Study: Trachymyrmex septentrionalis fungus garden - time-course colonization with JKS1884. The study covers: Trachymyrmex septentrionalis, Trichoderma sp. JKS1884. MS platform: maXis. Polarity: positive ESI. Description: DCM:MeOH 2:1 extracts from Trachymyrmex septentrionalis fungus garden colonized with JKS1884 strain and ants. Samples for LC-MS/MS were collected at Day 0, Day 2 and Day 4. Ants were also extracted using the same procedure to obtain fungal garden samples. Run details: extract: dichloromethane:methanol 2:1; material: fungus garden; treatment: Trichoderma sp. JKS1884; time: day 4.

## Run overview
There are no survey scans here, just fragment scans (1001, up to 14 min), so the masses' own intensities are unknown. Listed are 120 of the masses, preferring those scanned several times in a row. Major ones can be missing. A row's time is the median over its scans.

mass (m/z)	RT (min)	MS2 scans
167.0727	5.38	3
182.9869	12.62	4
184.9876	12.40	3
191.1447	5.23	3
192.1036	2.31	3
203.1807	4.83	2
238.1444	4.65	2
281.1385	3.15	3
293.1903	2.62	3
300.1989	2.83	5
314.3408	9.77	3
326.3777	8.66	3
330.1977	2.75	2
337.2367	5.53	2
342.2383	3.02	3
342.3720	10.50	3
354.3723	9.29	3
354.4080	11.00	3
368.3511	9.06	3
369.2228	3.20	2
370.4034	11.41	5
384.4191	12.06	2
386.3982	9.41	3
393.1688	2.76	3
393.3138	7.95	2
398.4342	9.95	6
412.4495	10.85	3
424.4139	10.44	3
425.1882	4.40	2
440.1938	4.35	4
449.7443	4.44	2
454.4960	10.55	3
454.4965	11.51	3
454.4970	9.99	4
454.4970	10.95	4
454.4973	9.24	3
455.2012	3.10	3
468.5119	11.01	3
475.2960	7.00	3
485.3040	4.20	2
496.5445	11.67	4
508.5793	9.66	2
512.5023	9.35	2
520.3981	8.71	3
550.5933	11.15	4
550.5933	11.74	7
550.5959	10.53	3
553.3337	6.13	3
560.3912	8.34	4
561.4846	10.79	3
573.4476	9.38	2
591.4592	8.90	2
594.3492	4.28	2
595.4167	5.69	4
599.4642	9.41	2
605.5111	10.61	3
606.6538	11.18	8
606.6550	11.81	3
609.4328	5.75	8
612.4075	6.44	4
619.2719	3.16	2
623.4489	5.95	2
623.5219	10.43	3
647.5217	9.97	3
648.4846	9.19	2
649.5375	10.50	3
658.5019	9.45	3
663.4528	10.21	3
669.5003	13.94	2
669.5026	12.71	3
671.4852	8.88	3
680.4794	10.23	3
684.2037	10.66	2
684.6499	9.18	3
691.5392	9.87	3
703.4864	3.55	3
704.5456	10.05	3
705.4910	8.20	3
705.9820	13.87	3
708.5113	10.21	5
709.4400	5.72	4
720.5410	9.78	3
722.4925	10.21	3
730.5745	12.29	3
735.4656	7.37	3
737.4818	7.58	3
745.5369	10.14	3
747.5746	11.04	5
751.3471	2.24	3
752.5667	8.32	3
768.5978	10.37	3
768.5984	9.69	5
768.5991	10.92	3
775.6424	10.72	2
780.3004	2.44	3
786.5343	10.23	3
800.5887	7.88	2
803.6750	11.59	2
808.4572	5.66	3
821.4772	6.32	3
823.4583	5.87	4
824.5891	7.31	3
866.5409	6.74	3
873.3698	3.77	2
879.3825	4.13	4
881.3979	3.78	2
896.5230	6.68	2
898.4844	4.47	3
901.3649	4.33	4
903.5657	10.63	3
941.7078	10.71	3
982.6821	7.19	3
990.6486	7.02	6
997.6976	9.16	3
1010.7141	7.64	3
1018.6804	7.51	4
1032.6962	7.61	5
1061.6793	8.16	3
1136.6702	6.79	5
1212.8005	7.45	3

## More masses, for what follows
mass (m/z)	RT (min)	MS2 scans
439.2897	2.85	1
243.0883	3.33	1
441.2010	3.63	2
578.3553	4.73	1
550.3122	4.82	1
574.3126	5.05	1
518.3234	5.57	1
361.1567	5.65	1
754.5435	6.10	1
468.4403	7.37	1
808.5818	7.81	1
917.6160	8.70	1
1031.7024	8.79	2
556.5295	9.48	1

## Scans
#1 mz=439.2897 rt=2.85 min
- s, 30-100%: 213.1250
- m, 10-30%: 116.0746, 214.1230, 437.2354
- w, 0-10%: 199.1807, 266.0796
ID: Tentatively CCC(C)C(N)C(=O)NC(CC(C)C)C(=O)N1CCCC1C(=O)N1CCCC1C(=O)O or a related isomer (C22H38N4O5, [M+H]+). Estimated probability 0.50. Class: Polypeptides.
Structure candidates for C22H38N4O5 [M+H]+, most likely first: CCC(C)C(N)C(=O)NC(CC(C)C)C(=O)N1CCCC1C(=O)N1CCCC1C(=O)O: 15% | CCC(C)C(NC(=O)C(N)CC(C)C)C(=O)N1CCCC1C(=O)N1CCCC1C(=O)O (in silico): 6% | CC(C)CC(N)C(=O)NC(CC(C)C)C(=O)N1CCCC1C(=O)N1CCCC1C(=O)O (in silico): 5% | CCC(C)C(N)C(=O)NC(C(=O)N1CCCC1C(=O)N1CCCC1C(=O)O)C(C)CC (in silico): 4% | something else: 70%
Assigned peaks: 214.1230 C14H16NO+ | 213.1250 C10H17N2O3+ | 199.1807 C11H23N2O+

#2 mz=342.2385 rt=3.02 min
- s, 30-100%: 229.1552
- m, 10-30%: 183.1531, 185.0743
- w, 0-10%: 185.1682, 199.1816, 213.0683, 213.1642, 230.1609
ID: Tentatively diprotin A, CCC(C)C(N)C(=O)N1CCCC1C(=O)NC(C(=O)O)C(C)CC or a related isomer (C17H31N3O4, [M+H]+). Estimated probability 0.58. Class: Carboxylic acids and derivatives.
Structure candidates for C17H31N3O4 [M+H]+, most likely first: diprotin A, CCC(C)C(N)C(=O)N1CCCC1C(=O)NC(C(=O)O)C(C)CC: 31% | CCC(C)C(N)C(=O)N1CCC(C(=O)NC(C(=O)O)C(C)C)CC1: 6% | CC(C)CC(N)C(=O)N1CCC(C(=O)NC(C(=O)O)C(C)C)CC1: 3% | Ile-Pro-Leu, CCC(C)C(N)C(=O)N1CCCC1C(=O)NC(CC(C)C)C(=O)O: 3% | something else: 57%
Assigned peaks: 229.1552 C11H21N2O3+ | 213.1642 C16H21+ | 199.1816 C11H23N2O+

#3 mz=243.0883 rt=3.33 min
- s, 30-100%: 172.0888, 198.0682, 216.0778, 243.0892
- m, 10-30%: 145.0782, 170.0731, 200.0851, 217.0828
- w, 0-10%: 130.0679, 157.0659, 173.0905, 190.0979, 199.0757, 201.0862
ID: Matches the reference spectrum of lumichrome. Formula C12H10N4O2, ion [M+H]+, structure Cc1cc2nc3[nH]c(=O)[nH]c(=O)c3nc2cc1C. (Organoheterocyclic compounds > Pteridines and derivatives).
Assigned peaks: 243.0892 precursor | 216.0778 C11H10N3O2+ loss of HCN | 198.0682 C11H8N3O+ loss of CH3NO | 172.0888 C10H10N3+ loss of C2HNO2 | 170.0731 C10H8N3+ loss of C2H3NO2

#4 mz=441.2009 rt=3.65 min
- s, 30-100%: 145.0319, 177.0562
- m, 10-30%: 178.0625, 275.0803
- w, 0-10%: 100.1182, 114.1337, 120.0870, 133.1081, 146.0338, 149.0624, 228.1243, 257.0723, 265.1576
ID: [M+H]+ of C24H28N2O6, probably Diferuloyl putrescine, COc1cc(C=CC(=O)NCCCCNC(=O)C=Cc2ccc(O)c(OC)c2)ccc1O. Estimated probability 0.78. Class: Cinnamic acids and derivatives. A better scan would help confirm this.
Structure candidates for C24H28N2O6 [M+H]+, most likely first: Diferuloyl putrescine, COc1cc(C=CC(=O)NCCCCNC(=O)C=Cc2ccc(O)c(OC)c2)ccc1O: 78% | something else: 22%
Assigned peaks: 275.0803 C14H13NO5+• | 265.1576 C14H21N2O3+ | 228.1243 C11H18NO4+ | 177.0562 C10H9O3+ feruloyl acylium

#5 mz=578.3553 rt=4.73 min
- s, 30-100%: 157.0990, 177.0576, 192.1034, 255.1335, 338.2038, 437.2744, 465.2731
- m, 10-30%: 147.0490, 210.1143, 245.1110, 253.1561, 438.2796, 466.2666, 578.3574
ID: Likely destruxin A, C=CCC1OC(=O)CCNC(=O)C(C)N(C)C(=O)C(C(C)C)N(C)C(=O)C(C(C)CC)NC(=O)C2CCCN2C1=O or a close isomer (C29H47N5O7, [M+H]+). Estimated probability 0.73. Class: Peptidomimetics.
Assigned peaks: 578.3574 precursor | 466.2666 C22H36N5O6+ | 465.2731 C23H37N4O6+ | 338.2038 C12H28N5O6+ | 253.1561 C13H21N2O3+ | 245.1110 C5H17N4O7+ | 210.1143 C11H16NO3+ | 192.1034 C11H14NO2+ | 177.0576 C13H7N+• | 157.0990 C7H13N2O2+

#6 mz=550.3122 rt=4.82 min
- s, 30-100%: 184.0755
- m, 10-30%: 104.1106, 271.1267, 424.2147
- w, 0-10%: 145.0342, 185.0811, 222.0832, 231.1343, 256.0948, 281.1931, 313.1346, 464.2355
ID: Tentatively the lipid PS 20:0 (C26H50NO10P, [M+H-H2O]+). Estimated probability 0.58.
Assigned peaks: 281.1931 C20H25O+ | 256.0948 C8H19NO6P+

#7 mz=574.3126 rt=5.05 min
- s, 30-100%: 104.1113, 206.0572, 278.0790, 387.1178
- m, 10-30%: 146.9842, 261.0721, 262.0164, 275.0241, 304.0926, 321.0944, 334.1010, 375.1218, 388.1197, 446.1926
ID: Tentatively the lipid LPC 18:2;O2 (C26H50NO9P, [M+Na]+). Estimated probability 0.51.
Assigned peaks: 446.1926 C18H34NNaO8P+ | 387.1178 C15H25NaO8P+ | 375.1218 C14H25NaO8P+ | 304.0926 C10H20NNaO6P+ | 206.0572 C5H14NNaO4P+ | 146.9842 C4H4O4P+

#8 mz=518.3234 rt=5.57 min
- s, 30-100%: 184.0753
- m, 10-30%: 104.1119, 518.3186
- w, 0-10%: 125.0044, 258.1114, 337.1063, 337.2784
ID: Tentatively the lipid LPC 18:3 (C26H48NO7P, [M+H]+). Estimated probability 0.58.
Assigned peaks: 258.1114 C8H21NO6P+ | 184.0753 C5H15NO4P+

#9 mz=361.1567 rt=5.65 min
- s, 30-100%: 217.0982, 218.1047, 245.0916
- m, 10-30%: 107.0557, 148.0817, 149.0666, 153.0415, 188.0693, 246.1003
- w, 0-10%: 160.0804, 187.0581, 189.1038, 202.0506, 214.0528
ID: [M+H]+ of C19H24N2O3S, probably Fusaperazine E, CSC1C(=O)N(C)C(=Cc2ccc(OCC=C(C)C)cc2)C(=O)N1C. Estimated probability 0.81. Class: Carboxylic acids and derivatives.
Structure candidates for C19H24N2O3S [M+H]+, most likely first: Fusaperazine E, CSC1C(=O)N(C)C(=Cc2ccc(OCC=C(C)C)cc2)C(=O)N1C: 81% | something else: 19%
Assigned peaks: 246.1003 C13H14N2O3+• | 218.1047 C12H14N2O2+• | 217.0982 C12H13N2O2+ | 202.0506 C11H8NO3+ | 189.1038 C11H13N2O+ | 187.0581 C12H11S+ | 160.0804 C7H14NOS+

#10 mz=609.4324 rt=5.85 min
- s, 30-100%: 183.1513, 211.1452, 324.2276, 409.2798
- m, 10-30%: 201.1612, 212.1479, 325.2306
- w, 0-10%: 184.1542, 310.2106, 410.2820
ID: Likely formula C31H56N6O6 ([M+H]+, ion C31H57N6O6+). Estimated probability 0.82.
Structure candidates for C31H56N6O6 [M+H]+, most likely first: CCC(C)C(NC(=O)C1CCCN1)C(=O)NC(CC(C)C)C(=O)NC(C)(C)C(=O)N1CCCC1C(=O)NC(CO)C(C)C: 13% | something else: 87%
Assigned peaks: 409.2798 C16H37N6O6+ | 310.2106 C11H28N5O5+ | 211.1452 C11H19N2O2+ | 201.1612 C10H21N2O2+ | 183.1513 C10H19N2O+

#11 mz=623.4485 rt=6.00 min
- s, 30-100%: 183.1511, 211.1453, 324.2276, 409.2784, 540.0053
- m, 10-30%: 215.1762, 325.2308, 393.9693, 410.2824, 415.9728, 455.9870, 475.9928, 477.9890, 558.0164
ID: Tentatively CCC(C)C(NC(=O)C1CCCN1)C(=O)NC(CC(C)C)C(=O)NC(C)(C)C(=O)N1CCCC1C(=O)NC(CO)CC(C)C or a related isomer (C32H58N6O6, [M+H]+). Estimated probability 0.50.
Structure candidates for C32H58N6O6 [M+H]+, most likely first: CCC(C)C(NC(=O)C1CCCN1)C(=O)NC(CC(C)C)C(=O)NC(C)(C)C(=O)N1CCCC1C(=O)NC(CO)CC(C)C: 20% | something else: 80%
Assigned peaks: 409.2784 C16H37N6O6+ | 215.1762 C11H23N2O2+ | 211.1453 C11H19N2O2+ | 183.1511 C10H19N2O+

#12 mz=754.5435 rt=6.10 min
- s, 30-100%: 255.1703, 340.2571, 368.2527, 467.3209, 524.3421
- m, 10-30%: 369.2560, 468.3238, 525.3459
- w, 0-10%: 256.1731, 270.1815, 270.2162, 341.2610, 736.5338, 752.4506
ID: Tentatively Hypocrin NPDG C, CCCCCCCC(=O)NC(C)(C)C(=O)NCC(=O)NC(CC(C)C)C(=O)NC(C)(C)C(=O)NCC(=O)NC(C(=O)NC(CO)CC(C)C)C(C)CC or a related isomer (C38H71N7O8, [M+H]+). Estimated probability 0.52. Class: Polypeptides.
Assigned peaks: 736.5338 C38H70N7O7+ loss of H2O | 524.3421 C21H46N7O8+ | 467.3209 C19H43N6O7+ | 368.2527 C14H34N5O6+ | 340.2571 C13H34N5O5+ | 270.1815 C13H24N3O3+

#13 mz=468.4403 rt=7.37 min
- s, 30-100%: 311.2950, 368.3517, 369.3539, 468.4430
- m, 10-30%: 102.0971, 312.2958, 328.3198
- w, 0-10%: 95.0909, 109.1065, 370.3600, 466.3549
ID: Tentatively CCCCCCCCCCCCCCCCCC(=O)OCCN1C(C)(C)CC(O)CC1(C)C or a related isomer (C29H57NO3, [M+H]+). Estimated probability 0.61. Class: Fatty Acyls.
Assigned peaks: 468.4430 precursor | 368.3517 C23H46NO2+ | 311.2950 C20H39O2+

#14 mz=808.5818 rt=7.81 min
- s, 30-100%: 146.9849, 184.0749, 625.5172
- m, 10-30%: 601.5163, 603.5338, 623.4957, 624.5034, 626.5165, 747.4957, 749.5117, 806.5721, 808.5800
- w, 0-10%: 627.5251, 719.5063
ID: Tentatively the lipid PC 38:5 (C46H82NO8P, [M+H]+). A better scan would help confirm this. Estimated probability 0.69.
Assigned peaks: 808.5800 precursor | 749.5117 C43H74O8P+ loss of C3H9N | 719.5063 C42H72O7P+ loss of C4H11NO | 603.5338 C39H71O4+ | 184.0749 C5H15NO4P+ | 146.9849 C4H4O4P+

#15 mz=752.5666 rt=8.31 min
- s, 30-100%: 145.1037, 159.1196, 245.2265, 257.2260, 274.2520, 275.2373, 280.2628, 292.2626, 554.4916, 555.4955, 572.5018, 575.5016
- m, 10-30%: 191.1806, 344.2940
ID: Probably HexCer 37:4;O3, C43H77NO9, as [M+H]+. Estimated probability 0.78.
Assigned peaks: 275.2373 C19H31O+ | 257.2260 C19H29+ | 245.2265 C18H29+ | 191.1806 C14H23+

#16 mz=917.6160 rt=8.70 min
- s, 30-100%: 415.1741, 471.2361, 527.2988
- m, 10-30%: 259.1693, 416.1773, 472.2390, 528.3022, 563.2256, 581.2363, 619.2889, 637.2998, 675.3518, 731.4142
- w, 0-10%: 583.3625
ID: Tentatively CC(C)(C)c1cc(CCC(=O)OCC(CO)(COC(=O)CCc2cc(C(C)(C)C)c(O)c(C(C)(C)C)c2)COC(=O)CCc2cc(C(C)(C)C)c(O)c(C(C)(C)C)c2)cc(C(C)(C)C)c1O (C56H84O10, [M+H]+). A better scan would help confirm this. Estimated probability 0.66.
Structure candidates for C56H84O10 [M+H]+, most likely first: CC(C)(C)c1cc(CCC(=O)OCC(CO)(COC(=O)CCc2cc(C(C)(C)C)c(O)c(C(C)(C)C)c2)COC(=O)CCc2cc(C(C)(C)C)c(O)c(C(C)(C)C)c2)cc(C(C)(C)C)c1O: 66% | something else: 34%
Assigned peaks: 731.4142 C44H59O9+ | 675.3518 C40H51O9+ | 637.2998 C36H45O10+ | 583.3625 C35H51O7+ | 471.2361 C34H31O2+ | 415.1741 C30H23O2+ | 259.1693 C17H23O2+

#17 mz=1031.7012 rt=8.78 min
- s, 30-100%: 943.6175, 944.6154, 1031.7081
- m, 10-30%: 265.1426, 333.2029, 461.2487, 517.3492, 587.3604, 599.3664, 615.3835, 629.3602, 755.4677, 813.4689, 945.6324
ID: Tentatively mannosyl undecaprenyl phosphate, CC(C)=CCCC(C)=CCCC(C)=CCCC(C)=CCCC(C)=CCCC(C)=CCCC(C)=CCCC(C)=CCCC(C)=CCCC(C)=CCCC(C)=CCOP(=O)(O)OC1OC(CO)C(O)C(O)C1O or a related isomer (C61H101O9P, [M+Na]+). This ion alone may not settle the call. Estimated probability 0.53.
Assigned peaks: 1031.7081 precursor | 943.6175 C56H89NaO8P+ loss of C5H12O | 599.3664 C37H53NaO3P+ | 265.1426 C13H22NaO4+

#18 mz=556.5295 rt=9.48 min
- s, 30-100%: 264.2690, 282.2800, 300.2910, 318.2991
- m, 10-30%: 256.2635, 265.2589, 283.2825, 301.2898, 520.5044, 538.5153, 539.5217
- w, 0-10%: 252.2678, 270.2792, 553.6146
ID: Probably Cer 34:0;O3, C34H69NO4, as [M+H]+. Estimated probability 0.78.
Assigned peaks: 301.2898 C22H37+ | 300.2910 C18H38NO2+ | 282.2800 C18H36NO+ | 270.2792 C17H36NO+ | 264.2690 C18H34N+ | 256.2635 C16H34NO+

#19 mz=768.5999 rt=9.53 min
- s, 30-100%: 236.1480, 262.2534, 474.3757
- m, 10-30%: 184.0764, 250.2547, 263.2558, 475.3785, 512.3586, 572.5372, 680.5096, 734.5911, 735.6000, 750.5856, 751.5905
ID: Tentatively the lipid HexCer 38:3;O3 (C44H81NO9, [M+H]+). Estimated probability 0.62.
Assigned peaks: 680.5096 C39H70NO8+ loss of C5H12O | 512.3586 C28H50NO7+ | 474.3757 C30H50O4+• | 262.2534 C18H32N+ | 250.2547 C17H32N+ | 184.0764 C12H10NO+

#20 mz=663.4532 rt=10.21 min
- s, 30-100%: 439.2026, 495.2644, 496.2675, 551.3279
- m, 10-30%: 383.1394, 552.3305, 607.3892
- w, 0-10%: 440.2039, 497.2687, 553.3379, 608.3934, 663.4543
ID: C42H63O4P, seen as [M+H]+. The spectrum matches Tris(2,4-di-tert-butylphenyl)phosphate, CC(C)(C)c1ccc(OP(=O)(Oc2ccc(C(C)(C)C)cc2C(C)(C)C)Oc2ccc(C(C)(C)C)cc2C(C)(C)C)c(C(C)(C)C)c1 (MSI level 2). (Organic acids and derivatives / Organic phosphoric acids and derivatives).
Assigned peaks: 663.4543 precursor | 551.3279 C34H48O4P+ | 439.2026 C26H32O4P+

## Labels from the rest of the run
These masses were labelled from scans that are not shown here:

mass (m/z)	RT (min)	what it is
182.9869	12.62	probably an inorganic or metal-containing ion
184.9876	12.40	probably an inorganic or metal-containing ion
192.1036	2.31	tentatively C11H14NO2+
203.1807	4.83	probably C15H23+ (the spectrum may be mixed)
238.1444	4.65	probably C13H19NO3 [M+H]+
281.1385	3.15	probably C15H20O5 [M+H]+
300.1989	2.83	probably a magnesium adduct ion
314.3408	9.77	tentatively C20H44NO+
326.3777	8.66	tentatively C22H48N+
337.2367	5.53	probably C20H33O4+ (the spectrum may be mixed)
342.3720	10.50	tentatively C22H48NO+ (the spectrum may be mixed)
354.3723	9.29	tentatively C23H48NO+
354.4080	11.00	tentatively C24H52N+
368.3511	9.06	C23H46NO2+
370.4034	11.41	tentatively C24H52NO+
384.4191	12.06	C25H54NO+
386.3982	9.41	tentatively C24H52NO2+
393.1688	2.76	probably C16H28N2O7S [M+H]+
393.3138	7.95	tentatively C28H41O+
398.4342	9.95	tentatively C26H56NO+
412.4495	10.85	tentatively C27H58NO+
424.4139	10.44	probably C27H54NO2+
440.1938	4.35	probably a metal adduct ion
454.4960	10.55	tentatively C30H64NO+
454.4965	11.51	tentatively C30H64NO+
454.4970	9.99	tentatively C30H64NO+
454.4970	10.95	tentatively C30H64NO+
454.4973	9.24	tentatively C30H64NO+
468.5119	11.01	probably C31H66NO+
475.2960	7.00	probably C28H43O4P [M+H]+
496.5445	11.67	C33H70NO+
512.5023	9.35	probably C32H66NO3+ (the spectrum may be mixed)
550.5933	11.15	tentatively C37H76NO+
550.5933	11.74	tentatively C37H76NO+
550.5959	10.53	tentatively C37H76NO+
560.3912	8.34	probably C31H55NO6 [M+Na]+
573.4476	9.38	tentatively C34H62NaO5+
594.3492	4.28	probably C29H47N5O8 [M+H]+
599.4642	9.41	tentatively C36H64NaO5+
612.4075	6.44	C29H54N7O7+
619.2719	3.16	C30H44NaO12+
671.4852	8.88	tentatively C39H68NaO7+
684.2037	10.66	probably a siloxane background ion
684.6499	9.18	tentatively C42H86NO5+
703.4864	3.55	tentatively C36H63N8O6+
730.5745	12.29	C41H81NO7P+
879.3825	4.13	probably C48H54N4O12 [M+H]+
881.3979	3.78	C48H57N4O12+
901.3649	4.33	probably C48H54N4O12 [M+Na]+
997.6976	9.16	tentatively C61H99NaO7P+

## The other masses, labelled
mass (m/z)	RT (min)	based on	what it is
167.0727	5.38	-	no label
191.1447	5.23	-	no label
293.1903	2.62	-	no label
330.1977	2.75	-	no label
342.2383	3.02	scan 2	tentatively diprotin A or an isomer, C17H31N3O4 [M+H]+
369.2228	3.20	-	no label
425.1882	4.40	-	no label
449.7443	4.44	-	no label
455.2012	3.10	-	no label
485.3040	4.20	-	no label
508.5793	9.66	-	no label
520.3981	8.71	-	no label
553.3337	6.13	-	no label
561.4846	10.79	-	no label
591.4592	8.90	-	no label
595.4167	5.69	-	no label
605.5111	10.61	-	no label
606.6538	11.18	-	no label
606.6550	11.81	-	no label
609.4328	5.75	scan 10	probably C31H56N6O6 [M+H]+
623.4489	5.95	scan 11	tentatively CCC(C)C(NC(=O)C1CCCN1)C(=O)NC(CC(C)C)C(=O)NC(C)(C)C(=O)N1CCCC1C(=O)NC(CO)CC(C)C or an isomer, C32H58N6O6 [M+H]+
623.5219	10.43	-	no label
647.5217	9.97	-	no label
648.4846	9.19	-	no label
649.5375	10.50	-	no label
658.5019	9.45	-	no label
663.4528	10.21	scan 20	putatively Tris(2,4-di-tert-butylphenyl)phosphate, C42H63O4P [M+H]+, usually a lab contaminant
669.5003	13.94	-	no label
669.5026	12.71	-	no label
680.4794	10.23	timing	probably [M+NH4]+ of the molecule that gives 663.4528 (putatively Tris(2,4-di-tert-butylphenyl)phosphate), usually a lab contaminant
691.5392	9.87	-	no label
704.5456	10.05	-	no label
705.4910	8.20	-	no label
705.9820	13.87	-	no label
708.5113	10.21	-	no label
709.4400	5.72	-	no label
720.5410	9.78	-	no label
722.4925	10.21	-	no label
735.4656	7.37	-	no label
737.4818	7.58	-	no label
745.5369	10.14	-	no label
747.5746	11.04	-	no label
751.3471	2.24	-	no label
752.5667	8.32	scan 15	likely HexCer 37:4;O3, C43H77NO9 [M+H]+
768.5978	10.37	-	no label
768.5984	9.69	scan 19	tentatively HexCer 38:3;O3, C44H81NO9 [M+H]+
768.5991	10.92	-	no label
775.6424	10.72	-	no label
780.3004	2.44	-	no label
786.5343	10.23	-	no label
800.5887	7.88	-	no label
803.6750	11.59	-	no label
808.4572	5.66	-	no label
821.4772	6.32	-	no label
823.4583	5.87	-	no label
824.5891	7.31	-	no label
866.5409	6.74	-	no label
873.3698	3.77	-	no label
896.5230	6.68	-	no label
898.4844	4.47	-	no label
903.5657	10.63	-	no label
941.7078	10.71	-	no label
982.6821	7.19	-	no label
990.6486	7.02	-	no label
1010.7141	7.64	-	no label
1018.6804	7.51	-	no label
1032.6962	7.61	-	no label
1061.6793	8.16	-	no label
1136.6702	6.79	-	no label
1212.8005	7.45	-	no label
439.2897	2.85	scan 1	tentatively CCC(C)C(N)C(=O)NC(CC(C)C)C(=O)N1CCCC1C(=O)N1CCCC1C(=O)O or an isomer, C22H38N4O5 [M+H]+
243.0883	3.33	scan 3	putatively lumichrome, C12H10N4O2 [M+H]+
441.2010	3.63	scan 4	likely Diferuloyl putrescine, C24H28N2O6 [M+H]+
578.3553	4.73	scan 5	likely destruxin A or an isomer, C29H47N5O7 [M+H]+
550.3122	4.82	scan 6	tentatively PS 20:0, C26H50NO10P [M+H-H2O]+
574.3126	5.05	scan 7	tentatively LPC 18:2;O2, C26H50NO9P [M+Na]+
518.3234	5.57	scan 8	tentatively LPC 18:3, C26H48NO7P [M+H]+
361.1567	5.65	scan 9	likely Fusaperazine E, C19H24N2O3S [M+H]+
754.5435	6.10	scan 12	tentatively Hypocrin NPDG C or an isomer, C38H71N7O8 [M+H]+
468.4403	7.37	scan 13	tentatively CCCCCCCCCCCCCCCCCC(=O)OCCN1C(C)(C)CC(O)CC1(C)C or an isomer, C29H57NO3 [M+H]+, usually a lab contaminant
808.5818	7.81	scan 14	tentatively PC 38:5, C46H82NO8P [M+H]+
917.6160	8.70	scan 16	tentatively CC(C)(C)c1cc(CCC(=O)OCC(CO)(COC(=O)CCc2cc(C(C)(C)C)c(O)c(C(C)(C)C)c2)COC(=O)CCc2cc(C(C)(C)C)c(O)c(C(C)(C)C)c2)cc(C(C)(C)C)c1O, C56H84O10 [M+H]+, usually a lab contaminant
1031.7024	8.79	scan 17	tentatively mannosyl undecaprenyl phosphate or an isomer, C61H101O9P [M+Na]+
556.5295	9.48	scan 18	likely Cer 34:0;O3, C34H69NO4 [M+H]+

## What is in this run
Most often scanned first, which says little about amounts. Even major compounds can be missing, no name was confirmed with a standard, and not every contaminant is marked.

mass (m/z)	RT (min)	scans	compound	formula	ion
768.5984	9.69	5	tentatively HexCer 38:3;O3	C44H81NO9	[M+H]+
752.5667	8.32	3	likely HexCer 37:4;O3	C43H77NO9	[M+H]+
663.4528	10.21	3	putatively Tris(2,4-di-tert-butylphenyl)phosphate, usually a lab contaminant	C42H63O4P	[M+H]+
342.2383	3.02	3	tentatively diprotin A or an isomer	C17H31N3O4	[M+H]+
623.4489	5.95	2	tentatively CCC(C)C(NC(=O)C1CCCN1)C(=O)NC(CC(C)C)C(=O)NC(C)(C)C(=O)N1CCCC1C(=O)NC(CO)CC(C)C or an isomer	C32H58N6O6	[M+H]+
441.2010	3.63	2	likely Diferuloyl putrescine	C24H28N2O6	[M+H]+
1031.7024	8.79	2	tentatively mannosyl undecaprenyl phosphate or an isomer	C61H101O9P	[M+Na]+
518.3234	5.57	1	tentatively LPC 18:3	C26H48NO7P	[M+H]+
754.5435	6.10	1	tentatively Hypocrin NPDG C or an isomer	C38H71N7O8	[M+H]+
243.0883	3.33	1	putatively lumichrome	C12H10N4O2	[M+H]+
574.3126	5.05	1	tentatively LPC 18:2;O2	C26H50NO9P	[M+Na]+
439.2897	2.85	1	tentatively CCC(C)C(N)C(=O)NC(CC(C)C)C(=O)N1CCCC1C(=O)N1CCCC1C(=O)O or an isomer	C22H38N4O5	[M+H]+
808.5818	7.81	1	tentatively PC 38:5	C46H82NO8P	[M+H]+
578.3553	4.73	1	likely destruxin A or an isomer	C29H47N5O7	[M+H]+
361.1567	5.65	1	likely Fusaperazine E	C19H24N2O3S	[M+H]+
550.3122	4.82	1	tentatively PS 20:0	C26H50NO10P	[M+H-H2O]+
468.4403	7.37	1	tentatively CCCCCCCCCCCCCCCCCC(=O)OCCN1C(C)(C)CC(O)CC1(C)C or an isomer, usually a lab contaminant	C29H57NO3	[M+H]+
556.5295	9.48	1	likely Cer 34:0;O3	C34H69NO4	[M+H]+
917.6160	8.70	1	tentatively CC(C)(C)c1cc(CCC(=O)OCC(CO)(COC(=O)CCc2cc(C(C)(C)C)c(O)c(C(C)(C)C)c2)COC(=O)CCc2cc(C(C)(C)C)c(O)c(C(C)(C)C)c2)cc(C(C)(C)C)c1O, usually a lab contaminant	C56H84O10	[M+H]+